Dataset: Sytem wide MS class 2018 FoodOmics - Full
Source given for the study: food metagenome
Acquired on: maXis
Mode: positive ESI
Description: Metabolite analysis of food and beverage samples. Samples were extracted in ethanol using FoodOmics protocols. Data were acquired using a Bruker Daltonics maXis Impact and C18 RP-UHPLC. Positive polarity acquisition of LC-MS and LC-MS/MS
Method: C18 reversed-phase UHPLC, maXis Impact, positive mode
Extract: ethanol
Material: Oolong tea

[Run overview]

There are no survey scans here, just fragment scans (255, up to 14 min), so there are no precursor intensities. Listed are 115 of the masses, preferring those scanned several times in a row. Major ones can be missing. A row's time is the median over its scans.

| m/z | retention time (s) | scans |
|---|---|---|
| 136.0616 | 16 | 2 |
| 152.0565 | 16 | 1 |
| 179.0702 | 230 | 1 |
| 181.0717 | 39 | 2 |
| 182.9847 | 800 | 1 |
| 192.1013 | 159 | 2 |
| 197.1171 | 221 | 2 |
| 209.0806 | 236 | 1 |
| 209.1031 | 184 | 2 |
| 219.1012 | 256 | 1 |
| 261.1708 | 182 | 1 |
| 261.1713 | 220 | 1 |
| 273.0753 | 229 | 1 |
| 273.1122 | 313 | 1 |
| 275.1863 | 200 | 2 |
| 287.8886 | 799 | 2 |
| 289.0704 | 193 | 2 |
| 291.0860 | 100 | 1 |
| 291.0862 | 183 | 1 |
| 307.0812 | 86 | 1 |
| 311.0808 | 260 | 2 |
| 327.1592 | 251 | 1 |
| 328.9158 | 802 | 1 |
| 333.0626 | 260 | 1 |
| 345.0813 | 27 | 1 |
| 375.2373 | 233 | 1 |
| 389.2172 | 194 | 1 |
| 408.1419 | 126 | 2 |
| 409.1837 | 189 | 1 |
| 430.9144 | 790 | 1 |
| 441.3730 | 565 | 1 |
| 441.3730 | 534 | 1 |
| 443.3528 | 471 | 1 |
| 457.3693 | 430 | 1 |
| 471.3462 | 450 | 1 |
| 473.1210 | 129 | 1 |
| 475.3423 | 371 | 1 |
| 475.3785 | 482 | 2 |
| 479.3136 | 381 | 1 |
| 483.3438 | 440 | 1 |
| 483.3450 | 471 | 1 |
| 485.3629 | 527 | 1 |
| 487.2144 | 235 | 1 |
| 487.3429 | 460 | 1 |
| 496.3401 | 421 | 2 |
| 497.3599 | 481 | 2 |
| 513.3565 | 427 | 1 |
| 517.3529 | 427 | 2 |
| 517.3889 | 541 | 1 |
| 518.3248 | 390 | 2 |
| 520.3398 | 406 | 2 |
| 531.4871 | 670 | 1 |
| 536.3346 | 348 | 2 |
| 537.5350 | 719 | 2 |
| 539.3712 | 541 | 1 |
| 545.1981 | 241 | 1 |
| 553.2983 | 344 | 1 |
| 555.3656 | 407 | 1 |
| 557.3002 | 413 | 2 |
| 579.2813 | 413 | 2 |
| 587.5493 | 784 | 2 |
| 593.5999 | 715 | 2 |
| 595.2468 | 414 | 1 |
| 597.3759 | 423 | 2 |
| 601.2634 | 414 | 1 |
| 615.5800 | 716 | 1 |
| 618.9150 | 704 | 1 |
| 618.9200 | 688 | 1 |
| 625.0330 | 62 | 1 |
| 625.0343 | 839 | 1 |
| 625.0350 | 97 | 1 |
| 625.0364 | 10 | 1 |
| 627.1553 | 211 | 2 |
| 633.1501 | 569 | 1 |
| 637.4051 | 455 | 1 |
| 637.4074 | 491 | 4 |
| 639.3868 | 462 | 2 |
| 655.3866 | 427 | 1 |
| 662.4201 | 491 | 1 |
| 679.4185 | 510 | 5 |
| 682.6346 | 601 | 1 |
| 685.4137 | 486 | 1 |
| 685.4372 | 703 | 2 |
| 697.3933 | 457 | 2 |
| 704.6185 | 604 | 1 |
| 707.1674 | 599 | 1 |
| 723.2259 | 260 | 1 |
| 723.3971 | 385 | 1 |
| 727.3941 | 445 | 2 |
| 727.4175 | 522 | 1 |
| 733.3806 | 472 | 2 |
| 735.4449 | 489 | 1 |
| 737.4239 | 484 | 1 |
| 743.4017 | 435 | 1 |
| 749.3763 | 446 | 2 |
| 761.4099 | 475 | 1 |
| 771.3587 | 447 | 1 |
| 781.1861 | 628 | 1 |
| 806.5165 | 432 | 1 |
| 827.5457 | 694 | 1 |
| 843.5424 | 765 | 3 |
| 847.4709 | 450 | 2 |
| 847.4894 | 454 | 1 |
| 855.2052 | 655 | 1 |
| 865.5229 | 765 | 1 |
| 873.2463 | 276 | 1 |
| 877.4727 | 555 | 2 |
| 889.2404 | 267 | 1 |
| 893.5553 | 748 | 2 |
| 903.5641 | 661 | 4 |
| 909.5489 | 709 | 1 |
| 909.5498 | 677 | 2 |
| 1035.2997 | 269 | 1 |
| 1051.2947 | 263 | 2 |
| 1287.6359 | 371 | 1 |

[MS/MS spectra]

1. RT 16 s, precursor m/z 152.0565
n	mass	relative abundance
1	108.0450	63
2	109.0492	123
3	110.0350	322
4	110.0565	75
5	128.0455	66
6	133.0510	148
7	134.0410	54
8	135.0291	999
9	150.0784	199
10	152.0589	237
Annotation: C5H5N5O, seen as [M+H]+. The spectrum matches guanine, Nc1nc(O)c2[nH]cnc2n1 (MSI level 2). Belongs to Organoheterocyclic compounds > Imidazopyrimidines.
Fragment ions:
  110.0350 = C4H4N3O+
  135.0291 = C5H3N4O+

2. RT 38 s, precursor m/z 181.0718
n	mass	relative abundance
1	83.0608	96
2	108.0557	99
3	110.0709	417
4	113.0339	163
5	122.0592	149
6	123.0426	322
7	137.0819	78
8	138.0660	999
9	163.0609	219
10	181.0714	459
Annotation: [M+H]+ of Theobromine (C7H8N4O2); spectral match. Cn1cnc2c1c(=O)[nH]c(=O)n2C. Compound class: Organoheterocyclic compounds / Imidazopyrimidines.
Fragment ions:
  83.0608 = C4H7N2+
  108.0557 = C5H6N3+
  110.0709 = C5H8N3+
  113.0339 = C4H5N2O2+
  123.0426 = C5H5N3O+•
  137.0819 = C6H9N4+
  138.0660 = C6H8N3O+
  163.0609 = C7H7N4O+
  181.0714 = C7H9N4O2+ precursor

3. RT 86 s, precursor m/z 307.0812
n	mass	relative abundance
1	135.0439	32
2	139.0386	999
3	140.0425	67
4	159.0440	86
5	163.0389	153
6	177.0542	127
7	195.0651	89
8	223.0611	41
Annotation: [M+H]+, C15H14O7, Oc1cc(O)c2c(c1)OC(c1cc(O)c(O)c(O)c1)C(O)C2, Epigallocatechin [level 2]. (Phenylpropanoids and polyketides > Flavonoids).
Fragment ions:
  135.0439 = C8H7O2+
  139.0386 = C7H7O3+
  159.0440 = C10H7O2+
  163.0389 = C9H7O3+
  177.0542 = C10H9O3+
  195.0651 = C10H11O4+

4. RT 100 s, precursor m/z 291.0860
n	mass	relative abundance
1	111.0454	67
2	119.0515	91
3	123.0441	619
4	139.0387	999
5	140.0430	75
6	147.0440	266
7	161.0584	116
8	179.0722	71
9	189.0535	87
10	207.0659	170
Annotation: [M+H]+ of epicatechin (C15H14O6); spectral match. Oc1cc(O)c2c(c1)OC(c1ccc(O)c(O)c1)C(O)C2 Could also be 3`,4,4`,5,7-Pentahydroxyflavan (Oc1cc(O)c2c(c1)OC(c1ccc(O)c(O)c1)CC2O). (Phenylpropanoids and polyketides > Flavonoids).
Fragment ions:
  123.0441 = C7H7O2+
  139.0387 = C7H7O3+
  147.0440 = C9H7O2+
  189.0535 = C11H9O3+
  207.0659 = C11H11O4+

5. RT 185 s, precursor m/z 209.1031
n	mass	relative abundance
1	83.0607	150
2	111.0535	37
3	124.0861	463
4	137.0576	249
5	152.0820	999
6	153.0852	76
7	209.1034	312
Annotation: Tentatively 8-methylcaffeine, Cc1nc2c(c(=O)n(C)c(=O)n2C)n1C (C9H12N4O2, [M+H]+). Estimated probability 0.65. Class: Imidazopyrimidines.
Candidates for C9H12N4O2 [M+H]+, with the chance of each:
  8-methylcaffeine, Cc1nc2c(c(=O)n(C)c(=O)n2C)n1C: 0.65
  none of these: 0.35
Fragment ions:
  83.0607 = C4H7N2+
  124.0861 = C6H10N3+
  137.0576 = C6H7N3O+•
  152.0820 = C7H10N3O+
  209.1034 = C9H13N4O2+ precursor

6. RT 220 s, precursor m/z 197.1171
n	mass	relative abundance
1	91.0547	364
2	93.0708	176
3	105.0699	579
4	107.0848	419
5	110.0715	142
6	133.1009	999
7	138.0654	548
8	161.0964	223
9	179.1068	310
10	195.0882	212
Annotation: [M+H]+ of C11H16O3, probably Loliolide, CC1(C)CC(O)CC2(C)OC(=O)C=C12. Estimated probability 0.86.
Candidates for C11H16O3 [M+H]+, with the chance of each:
  Loliolide, CC1(C)CC(O)CC2(C)OC(=O)C=C12: 0.86
  none of these: 0.14
Fragment ions:
  91.0547 = C7H7+
  105.0699 = C8H9+
  107.0848 = C8H11+
  133.1009 = C10H13+
  161.0964 = C11H13O+
  179.1068 = C11H15O2+

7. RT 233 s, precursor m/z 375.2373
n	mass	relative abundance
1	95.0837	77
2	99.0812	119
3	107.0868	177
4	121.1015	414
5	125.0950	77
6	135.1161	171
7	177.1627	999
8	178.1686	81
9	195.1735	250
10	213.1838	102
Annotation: [M+H]+ of C19H34O7; a weak lead is Tsangane L 3-glucoside, CC1=C(CCC(C)O)C(C)(C)CC(OC2OC(CO)C(O)C(O)C2O)C1 or something close to it. Estimated probability 0.65. Class: Prenol lipids.
Candidates for C19H34O7 [M+H]+, with the chance of each:
  Tsangane L 3-glucoside, CC1=C(CCC(C)O)C(C)(C)CC(OC2OC(CO)C(O)C(O)C2O)C1: 0.34
  CC1=C(CCC(C)OC2OC(CO)C(O)C(O)C2O)C(C)(C)CC(O)C1: 0.12
  none of these: 0.54
Fragment ions:
  99.0812 = C6H11O+
  121.1015 = C9H13+
  125.0950 = C8H13O+
  135.1161 = C10H15+
  177.1627 = C13H21+
  195.1735 = C13H23O+
  213.1838 = C13H25O2+

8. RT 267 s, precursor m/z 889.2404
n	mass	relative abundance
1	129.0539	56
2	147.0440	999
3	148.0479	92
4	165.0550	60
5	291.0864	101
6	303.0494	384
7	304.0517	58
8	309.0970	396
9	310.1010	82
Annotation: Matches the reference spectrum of camelliquercetiside C. Formula C41H44O22, ion [M+H]+, structure CC1OC(OCC2OC(Oc3c(-c4ccc(O)c(O)c4)oc4cc(O)cc(O)c4c3=O)C(OC(=O)C=Cc3ccc(O)cc3)C(OC3OCC(O)C(O)C3O)C2O)C(O)C(O)C1O. Stereochemistry is not determined.
Fragment ions:
  129.0539 = C6H9O3+
  147.0440 = C9H7O2+
  165.0550 = C9H9O3+
  291.0864 = C15H15O6+
  303.0494 = C15H11O7+
  309.0970 = C15H17O7+

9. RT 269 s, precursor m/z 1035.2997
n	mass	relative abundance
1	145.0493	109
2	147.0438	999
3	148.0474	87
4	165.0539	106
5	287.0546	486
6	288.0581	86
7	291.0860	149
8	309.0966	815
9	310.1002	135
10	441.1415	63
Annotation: [M+H]+ of C47H54O26; a weak lead is CC1OC(OCC2OC(Oc3c(-c4ccc(O)cc4)oc4cc(O)cc(O)c4c3=O)C(OC(=O)C=Cc3ccc(O)cc3)C(OC3OCC(O)C(O)C3O)C2O)C(O)C(OC2OC(CO)C(O)C(O)C2O)C1O or something close to it. Estimated probability 0.53. Class: Flavonoids.
Candidates for C47H54O26 [M+H]+, with the chance of each:
  CC1OC(OCC2OC(Oc3c(-c4ccc(O)cc4)oc4cc(O)cc(O)c4c3=O)C(OC(=O)C=Cc3ccc(O)cc3)C(OC3OCC(O)C(O)C3O)C2O)C(O)C(OC2OC(CO)C(O)C(O)C2O)C1O: 0.40
  CC1OC(OCC2OC(Oc3c(-c4ccc(O)cc4)oc4cc(O)cc(O)c4c3=O)C(OC(=O)C=Cc3ccc(O)cc3)C(OC3OC(CO)C(O)C(O)C3O)C2O)C(O)C(OC2OCC(O)C(O)C2O)C1O (in silico): 0.04
  none of these: 0.56
Fragment ions:
  145.0493 = C6H9O4+
  147.0438 = C9H7O2+
  165.0539 = C9H9O3+
  287.0546 = C15H11O6+
  291.0860 = C15H15O6+
  309.0966 = C15H17O7+

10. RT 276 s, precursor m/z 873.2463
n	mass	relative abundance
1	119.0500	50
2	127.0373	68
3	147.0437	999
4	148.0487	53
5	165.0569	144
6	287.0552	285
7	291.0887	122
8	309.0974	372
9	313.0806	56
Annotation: Tentative: camellikaempferoside A (C41H44O21, [M+H]+), CC1OC(OCC2OC(Oc3c(-c4ccc(O)cc4)oc4cc(O)cc(O)c4c3=O)C(OC(=O)C=Cc3ccc(O)cc3)C(OC3OCC(O)C(O)C3O)C2O)C(O)C(O)C1O, or a close isomer. Compound class: Phenylpropanoids and polyketides > Flavonoids.
Fragment ions:
  147.0437 = C9H7O2+
  287.0552 = C15H11O6+
  309.0974 = C15H17O7+

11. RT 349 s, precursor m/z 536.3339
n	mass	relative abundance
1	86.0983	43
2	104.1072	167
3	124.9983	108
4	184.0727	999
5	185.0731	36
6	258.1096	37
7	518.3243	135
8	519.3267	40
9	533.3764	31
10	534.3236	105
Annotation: A weak lead: LPC 18:2;O, C26H50NO8P, [M+H]+. Estimated probability 0.92.
Fragment ions:
  104.1072 = C5H14NO+
  184.0727 = C5H15NO4P+
  518.3243 = C26H49NO7P+

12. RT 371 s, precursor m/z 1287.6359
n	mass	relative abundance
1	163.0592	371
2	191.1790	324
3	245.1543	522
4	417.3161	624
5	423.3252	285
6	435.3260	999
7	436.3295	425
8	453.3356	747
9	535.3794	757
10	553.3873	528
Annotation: [M+H]+ of C63H98O27; a weak lead is Floratheasaponin E, CC=C(C)C(=O)OC1C(OC(=O)C(C)=CC)C2(CO)C(CC1(C)C)C1=CCC3C4(C)CCC(OC5OC(C(=O)O)C(O)C(OC6OCC(O)C(O)C6OC6OC(C)C(O)C(O)C6O)C5OC5OC(CO)C(O)C(O)C5O)C(C)(C)C4CCC3(C)C1(C)C(O)C2O or something close to it. Estimated probability 0.52. Class: Prenol lipids.
Candidates for C63H98O27 [M+H]+, with the chance of each:
  Floratheasaponin E, CC=C(C)C(=O)OC1C(OC(=O)C(C)=CC)C2(CO)C(CC1(C)C)C1=CCC3C4(C)CCC(OC5OC(C(=O)O)C(O)C(OC6OCC(O)C(O)C6OC6OC(C)C(O)C(O)C6O)C5OC5OC(CO)C(O)C(O)C5O)C(C)(C)C4CCC3(C)C1(C)C(O)C2O: 0.16
  none of these: 0.84
Fragment ions:
  163.0592 = C6H11O5+
  191.1790 = C14H23+
  245.1543 = C16H21O2+
  417.3161 = C30H41O+
  423.3252 = C29H43O2+
  435.3260 = C30H43O2+
  453.3356 = C30H45O3+

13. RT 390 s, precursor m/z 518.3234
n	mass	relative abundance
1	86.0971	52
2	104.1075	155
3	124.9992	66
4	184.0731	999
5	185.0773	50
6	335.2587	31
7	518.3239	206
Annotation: Lipid: LPC 18:3 (C26H48NO7P, [M+H]+).
Fragment ions:
  86.0971 = C5H12N+
  104.1075 = C5H14NO+
  124.9992 = C2H6O4P+
  184.0731 = C5H15NO4P+
  518.3239 = C26H49NO7P+ precursor

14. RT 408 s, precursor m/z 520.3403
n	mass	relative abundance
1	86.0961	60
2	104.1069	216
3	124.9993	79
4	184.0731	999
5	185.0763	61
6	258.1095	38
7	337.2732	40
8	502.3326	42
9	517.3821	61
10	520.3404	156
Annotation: LPC 18:2, C26H50NO7P, [M+H]+; lysophosphatidylcholine by its class-specific fragments. Double-bond position and branching are not determined.
Fragment ions:
  86.0961 = C5H12N+
  104.1069 = C5H14NO+
  124.9993 = C2H6O4P+
  184.0731 = C5H15NO4P+
  520.3404 = C26H51NO7P+ precursor

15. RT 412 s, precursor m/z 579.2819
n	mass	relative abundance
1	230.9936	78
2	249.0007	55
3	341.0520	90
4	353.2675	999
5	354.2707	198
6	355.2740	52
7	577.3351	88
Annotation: Likely the lipid SQMG 16:0 (C25H48O11S, [M+Na]+). Estimated probability 0.75.
Fragment ions:
  230.9936 = C6H8NaO6S+
  353.2675 = C21H37O4+

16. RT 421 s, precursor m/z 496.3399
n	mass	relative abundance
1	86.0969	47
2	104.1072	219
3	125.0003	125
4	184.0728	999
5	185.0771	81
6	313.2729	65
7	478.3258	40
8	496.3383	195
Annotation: Level 3: LPC 16:0 | C24H50NO7P | [M+H]+. Branching and the place of the chain on the backbone are not determined.
Fragment ions:
  86.0969 = C5H12N+
  104.1072 = C5H14NO+
  125.0003 = C2H6O4P+
  184.0728 = C5H15NO4P+
  313.2729 = C19H37O3+
  496.3383 = C24H51NO7P+ precursor

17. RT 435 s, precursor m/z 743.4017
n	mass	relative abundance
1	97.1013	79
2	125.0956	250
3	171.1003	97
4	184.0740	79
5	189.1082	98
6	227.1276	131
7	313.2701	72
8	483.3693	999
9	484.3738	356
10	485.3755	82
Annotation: A weak lead: PI 25:1;O2, C34H63O15P, [M+H]+. Estimated probability 0.67.
Fragment ions:
  97.1013 = C7H13+
  125.0956 = C8H13O+
  227.1276 = C12H19O4+
  483.3693 = C28H51O6+

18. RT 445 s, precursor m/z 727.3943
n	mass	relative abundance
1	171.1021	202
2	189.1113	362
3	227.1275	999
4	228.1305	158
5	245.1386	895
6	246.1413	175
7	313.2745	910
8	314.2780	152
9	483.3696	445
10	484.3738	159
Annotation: A weak lead: SQDG 25:1;O2, C34H62O14S, [M+H]+. Estimated probability 0.53.
Fragment ions:
  171.1021 = C9H15O3+
  189.1113 = C9H17O4+
  227.1275 = C12H19O4+
  245.1386 = C12H21O5+
  313.2745 = C19H37O3+

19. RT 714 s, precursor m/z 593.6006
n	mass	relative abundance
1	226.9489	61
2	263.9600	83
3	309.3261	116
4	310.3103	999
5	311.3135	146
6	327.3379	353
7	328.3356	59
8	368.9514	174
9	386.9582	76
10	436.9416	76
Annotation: [M+H]+ of C38H76N2O2; probably CCCCCCCCCCCCCCCCCC(=O)NCCNC(=O)CCCCCCCCCCCCCCCCC or a near isomer. Estimated probability 0.74. Class: Fatty Acyls.
Fragment ions:
  309.3261 = C20H41N2+
  310.3103 = C20H40NO+
  327.3379 = C20H43N2O+

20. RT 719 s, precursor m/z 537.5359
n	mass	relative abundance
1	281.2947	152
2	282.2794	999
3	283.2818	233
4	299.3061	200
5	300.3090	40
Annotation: [M+H]+ of C34H68N2O2; a weak lead is N-[2-(hexadecanoylamino)ethyl]hexadecanamide, CCCCCCCCCCCCCCCC(=O)NCCNC(=O)CCCCCCCCCCCCCCC or something close to it. Estimated probability 0.68.
Fragment ions:
  281.2947 = C18H37N2+
  282.2794 = C18H36NO+
  299.3061 = C18H39N2O+

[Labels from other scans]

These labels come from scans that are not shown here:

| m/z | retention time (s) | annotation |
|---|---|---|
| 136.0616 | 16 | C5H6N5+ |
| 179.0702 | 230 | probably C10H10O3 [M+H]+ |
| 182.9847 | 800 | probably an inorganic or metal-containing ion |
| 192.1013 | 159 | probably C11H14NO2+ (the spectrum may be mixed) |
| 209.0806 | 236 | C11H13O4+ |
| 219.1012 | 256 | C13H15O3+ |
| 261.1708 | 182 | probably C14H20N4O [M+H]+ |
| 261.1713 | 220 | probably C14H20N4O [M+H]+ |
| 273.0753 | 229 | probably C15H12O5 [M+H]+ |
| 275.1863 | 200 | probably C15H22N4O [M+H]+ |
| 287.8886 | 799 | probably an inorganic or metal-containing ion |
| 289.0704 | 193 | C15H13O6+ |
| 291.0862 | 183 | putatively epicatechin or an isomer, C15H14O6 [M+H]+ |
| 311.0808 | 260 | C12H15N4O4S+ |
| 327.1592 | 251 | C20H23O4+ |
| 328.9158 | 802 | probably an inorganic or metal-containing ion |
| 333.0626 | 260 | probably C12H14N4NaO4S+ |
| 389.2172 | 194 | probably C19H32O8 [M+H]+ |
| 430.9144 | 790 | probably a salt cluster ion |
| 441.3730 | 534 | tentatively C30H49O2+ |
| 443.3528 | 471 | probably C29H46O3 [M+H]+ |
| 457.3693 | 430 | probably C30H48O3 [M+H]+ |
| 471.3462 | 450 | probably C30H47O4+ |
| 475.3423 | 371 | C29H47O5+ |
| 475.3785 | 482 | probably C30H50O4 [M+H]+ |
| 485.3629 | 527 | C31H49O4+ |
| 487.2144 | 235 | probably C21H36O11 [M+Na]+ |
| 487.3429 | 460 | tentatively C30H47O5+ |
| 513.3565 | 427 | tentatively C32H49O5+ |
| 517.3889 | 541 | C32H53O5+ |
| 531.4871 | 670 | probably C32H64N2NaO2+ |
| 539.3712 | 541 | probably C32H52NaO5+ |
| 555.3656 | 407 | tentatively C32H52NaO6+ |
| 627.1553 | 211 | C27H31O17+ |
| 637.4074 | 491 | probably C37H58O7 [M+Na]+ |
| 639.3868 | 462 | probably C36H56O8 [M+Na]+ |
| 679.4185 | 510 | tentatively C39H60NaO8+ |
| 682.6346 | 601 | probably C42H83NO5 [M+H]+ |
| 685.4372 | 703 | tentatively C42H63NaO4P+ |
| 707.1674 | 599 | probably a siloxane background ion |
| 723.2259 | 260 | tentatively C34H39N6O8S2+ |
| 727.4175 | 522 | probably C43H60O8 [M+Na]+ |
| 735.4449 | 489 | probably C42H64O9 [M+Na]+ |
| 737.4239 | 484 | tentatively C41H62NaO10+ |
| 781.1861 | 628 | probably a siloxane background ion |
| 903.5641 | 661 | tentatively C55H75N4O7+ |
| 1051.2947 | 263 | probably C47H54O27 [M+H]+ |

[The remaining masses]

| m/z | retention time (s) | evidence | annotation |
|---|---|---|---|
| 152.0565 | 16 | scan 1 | putatively guanine, C5H5N5O [M+H]+ |
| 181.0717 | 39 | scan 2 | putatively Theobromine, C7H8N4O2 [M+H]+ |
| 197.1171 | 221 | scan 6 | likely Loliolide, C11H16O3 [M+H]+ |
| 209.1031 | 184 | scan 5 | tentatively 8-methylcaffeine, C9H12N4O2 [M+H]+ |
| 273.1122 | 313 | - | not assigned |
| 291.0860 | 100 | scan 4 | putatively epicatechin or an isomer, C15H14O6 [M+H]+ |
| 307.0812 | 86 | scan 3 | putatively Epigallocatechin, C15H14O7 [M+H]+ |
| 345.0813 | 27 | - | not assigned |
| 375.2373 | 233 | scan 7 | tentatively Tsangane L 3-glucoside or an isomer, C19H34O7 [M+H]+ |
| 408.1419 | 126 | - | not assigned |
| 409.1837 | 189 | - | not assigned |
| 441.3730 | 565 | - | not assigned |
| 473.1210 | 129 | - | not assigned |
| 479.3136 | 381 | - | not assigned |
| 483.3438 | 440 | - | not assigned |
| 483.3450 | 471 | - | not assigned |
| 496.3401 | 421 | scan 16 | LPC 16:0, C24H50NO7P [M+H]+ |
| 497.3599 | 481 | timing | probably [M+Na]+ of the molecule that gives 475.3785 (C30H50O4) |
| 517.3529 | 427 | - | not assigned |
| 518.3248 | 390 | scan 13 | LPC 18:3, C26H48NO7P [M+H]+ |
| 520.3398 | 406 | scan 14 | LPC 18:2, C26H50NO7P [M+H]+ |
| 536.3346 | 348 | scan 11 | tentatively LPC 18:2;O, C26H50NO8P [M+H]+ |
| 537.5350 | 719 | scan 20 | tentatively N-[2-(hexadecanoylamino)ethyl]hexadecanamide or an isomer, C34H68N2O2 [M+H]+, usually a lab contaminant |
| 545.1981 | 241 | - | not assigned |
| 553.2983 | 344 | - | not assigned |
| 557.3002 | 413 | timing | probably [M+H]+ of the molecule that gives 579.2813 (likely SQMG 16:0) |
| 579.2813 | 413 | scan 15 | likely SQMG 16:0, C25H48O11S [M+Na]+ |
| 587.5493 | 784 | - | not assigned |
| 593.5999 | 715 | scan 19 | likely CCCCCCCCCCCCCCCCCC(=O)NCCNC(=O)CCCCCCCCCCCCCCCCC or an isomer, C38H76N2O2 [M+H]+, usually a lab contaminant |
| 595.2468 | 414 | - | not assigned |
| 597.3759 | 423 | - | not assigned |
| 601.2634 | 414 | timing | probably [M+2Na-H]+ of the molecule that gives 579.2813 (likely SQMG 16:0) |
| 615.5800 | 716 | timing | probably [M+Na]+ of the molecule that gives 593.5999 (C38H76N2O2), usually a lab contaminant |
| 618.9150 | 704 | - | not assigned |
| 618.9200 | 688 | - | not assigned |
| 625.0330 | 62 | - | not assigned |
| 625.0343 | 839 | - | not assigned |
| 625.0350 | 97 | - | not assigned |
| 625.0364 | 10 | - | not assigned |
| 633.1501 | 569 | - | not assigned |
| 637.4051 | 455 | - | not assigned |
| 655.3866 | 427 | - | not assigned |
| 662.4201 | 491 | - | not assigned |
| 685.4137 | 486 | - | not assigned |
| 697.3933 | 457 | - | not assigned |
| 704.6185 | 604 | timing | probably [M+Na]+ of the molecule that gives 682.6346 (C42H83NO5) |
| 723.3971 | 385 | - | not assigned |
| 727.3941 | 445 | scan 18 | tentatively SQDG 25:1;O2, C34H62O14S [M+H]+ |
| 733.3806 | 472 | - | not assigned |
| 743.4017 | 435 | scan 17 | tentatively PI 25:1;O2, C34H63O15P [M+H]+ |
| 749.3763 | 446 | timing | probably [M+Na]+ of the molecule that gives 727.3941 (tentatively SQDG 25:1;O2) |
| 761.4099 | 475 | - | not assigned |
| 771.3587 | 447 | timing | probably [M+2Na-H]+ of the molecule that gives 727.3941 (tentatively SQDG 25:1;O2) |
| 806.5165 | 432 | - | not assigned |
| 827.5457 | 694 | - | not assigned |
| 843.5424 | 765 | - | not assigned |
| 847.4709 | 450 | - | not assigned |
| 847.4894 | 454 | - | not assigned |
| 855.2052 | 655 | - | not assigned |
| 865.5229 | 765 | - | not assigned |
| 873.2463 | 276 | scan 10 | tentatively camellikaempferoside A or an isomer, C41H44O21 [M+H]+ |
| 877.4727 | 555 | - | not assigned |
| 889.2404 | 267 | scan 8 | putatively camelliquercetiside C or an isomer, C41H44O22 [M+H]+ |
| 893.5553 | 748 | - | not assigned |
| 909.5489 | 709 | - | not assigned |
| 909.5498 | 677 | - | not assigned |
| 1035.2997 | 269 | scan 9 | tentatively CC1OC(OCC2OC(Oc3c(-c4ccc(O)cc4)oc4cc(O)cc(O)c4c3=O)C(OC(=O)C=Cc3ccc(O)cc3)C(OC3OCC(O)C(O)C3O)C2O)C(O)C(OC2OC(CO)C(O)C(O)C2O)C1O or an isomer, C47H54O26 [M+H]+ |
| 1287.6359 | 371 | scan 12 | tentatively Floratheasaponin E or an isomer, C63H98O27 [M+H]+ |

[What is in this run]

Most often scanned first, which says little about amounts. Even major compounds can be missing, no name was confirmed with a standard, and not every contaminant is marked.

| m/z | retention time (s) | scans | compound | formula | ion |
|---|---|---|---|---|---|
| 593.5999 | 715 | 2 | likely CCCCCCCCCCCCCCCCCC(=O)NCCNC(=O)CCCCCCCCCCCCCCCCC or an isomer, usually a lab contaminant | C38H76N2O2 | [M+H]+ |
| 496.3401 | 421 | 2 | LPC 16:0 | C24H50NO7P | [M+H]+ |
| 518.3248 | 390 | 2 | LPC 18:3 | C26H48NO7P | [M+H]+ |
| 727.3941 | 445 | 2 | tentatively SQDG 25:1;O2 | C34H62O14S | [M+H]+ |
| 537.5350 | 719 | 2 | tentatively N-[2-(hexadecanoylamino)ethyl]hexadecanamide or an isomer, usually a lab contaminant | C34H68N2O2 | [M+H]+ |
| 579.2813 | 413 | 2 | likely SQMG 16:0 | C25H48O11S | [M+Na]+ |
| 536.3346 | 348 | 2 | tentatively LPC 18:2;O | C26H50NO8P | [M+H]+ |
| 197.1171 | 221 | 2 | likely Loliolide | C11H16O3 | [M+H]+ |
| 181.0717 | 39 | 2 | putatively Theobromine | C7H8N4O2 | [M+H]+ |
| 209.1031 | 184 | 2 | tentatively 8-methylcaffeine | C9H12N4O2 | [M+H]+ |
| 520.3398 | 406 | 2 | LPC 18:2 | C26H50NO7P | [M+H]+ |
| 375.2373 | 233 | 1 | tentatively Tsangane L 3-glucoside or an isomer | C19H34O7 | [M+H]+ |
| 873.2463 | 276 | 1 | tentatively camellikaempferoside A or an isomer | C41H44O21 | [M+H]+ |
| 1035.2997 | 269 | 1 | tentatively CC1OC(OCC2OC(Oc3c(-c4ccc(O)cc4)oc4cc(O)cc(O)c4c3=O)C(OC(=O)C=Cc3ccc(O)cc3)C(OC3OCC(O)C(O)C3O)C2O)C(O)C(OC2OC(CO)C(O)C(O)C2O)C1O or an isomer | C47H54O26 | [M+H]+ |
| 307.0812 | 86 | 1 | putatively Epigallocatechin | C15H14O7 | [M+H]+ |
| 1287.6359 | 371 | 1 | tentatively Floratheasaponin E or an isomer | C63H98O27 | [M+H]+ |
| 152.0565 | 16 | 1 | putatively guanine | C5H5N5O | [M+H]+ |
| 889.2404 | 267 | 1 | putatively camelliquercetiside C or an isomer | C41H44O22 | [M+H]+ |
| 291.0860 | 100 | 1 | putatively epicatechin or an isomer | C15H14O6 | [M+H]+ |
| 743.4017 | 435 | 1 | tentatively PI 25:1;O2 | C34H63O15P | [M+H]+ |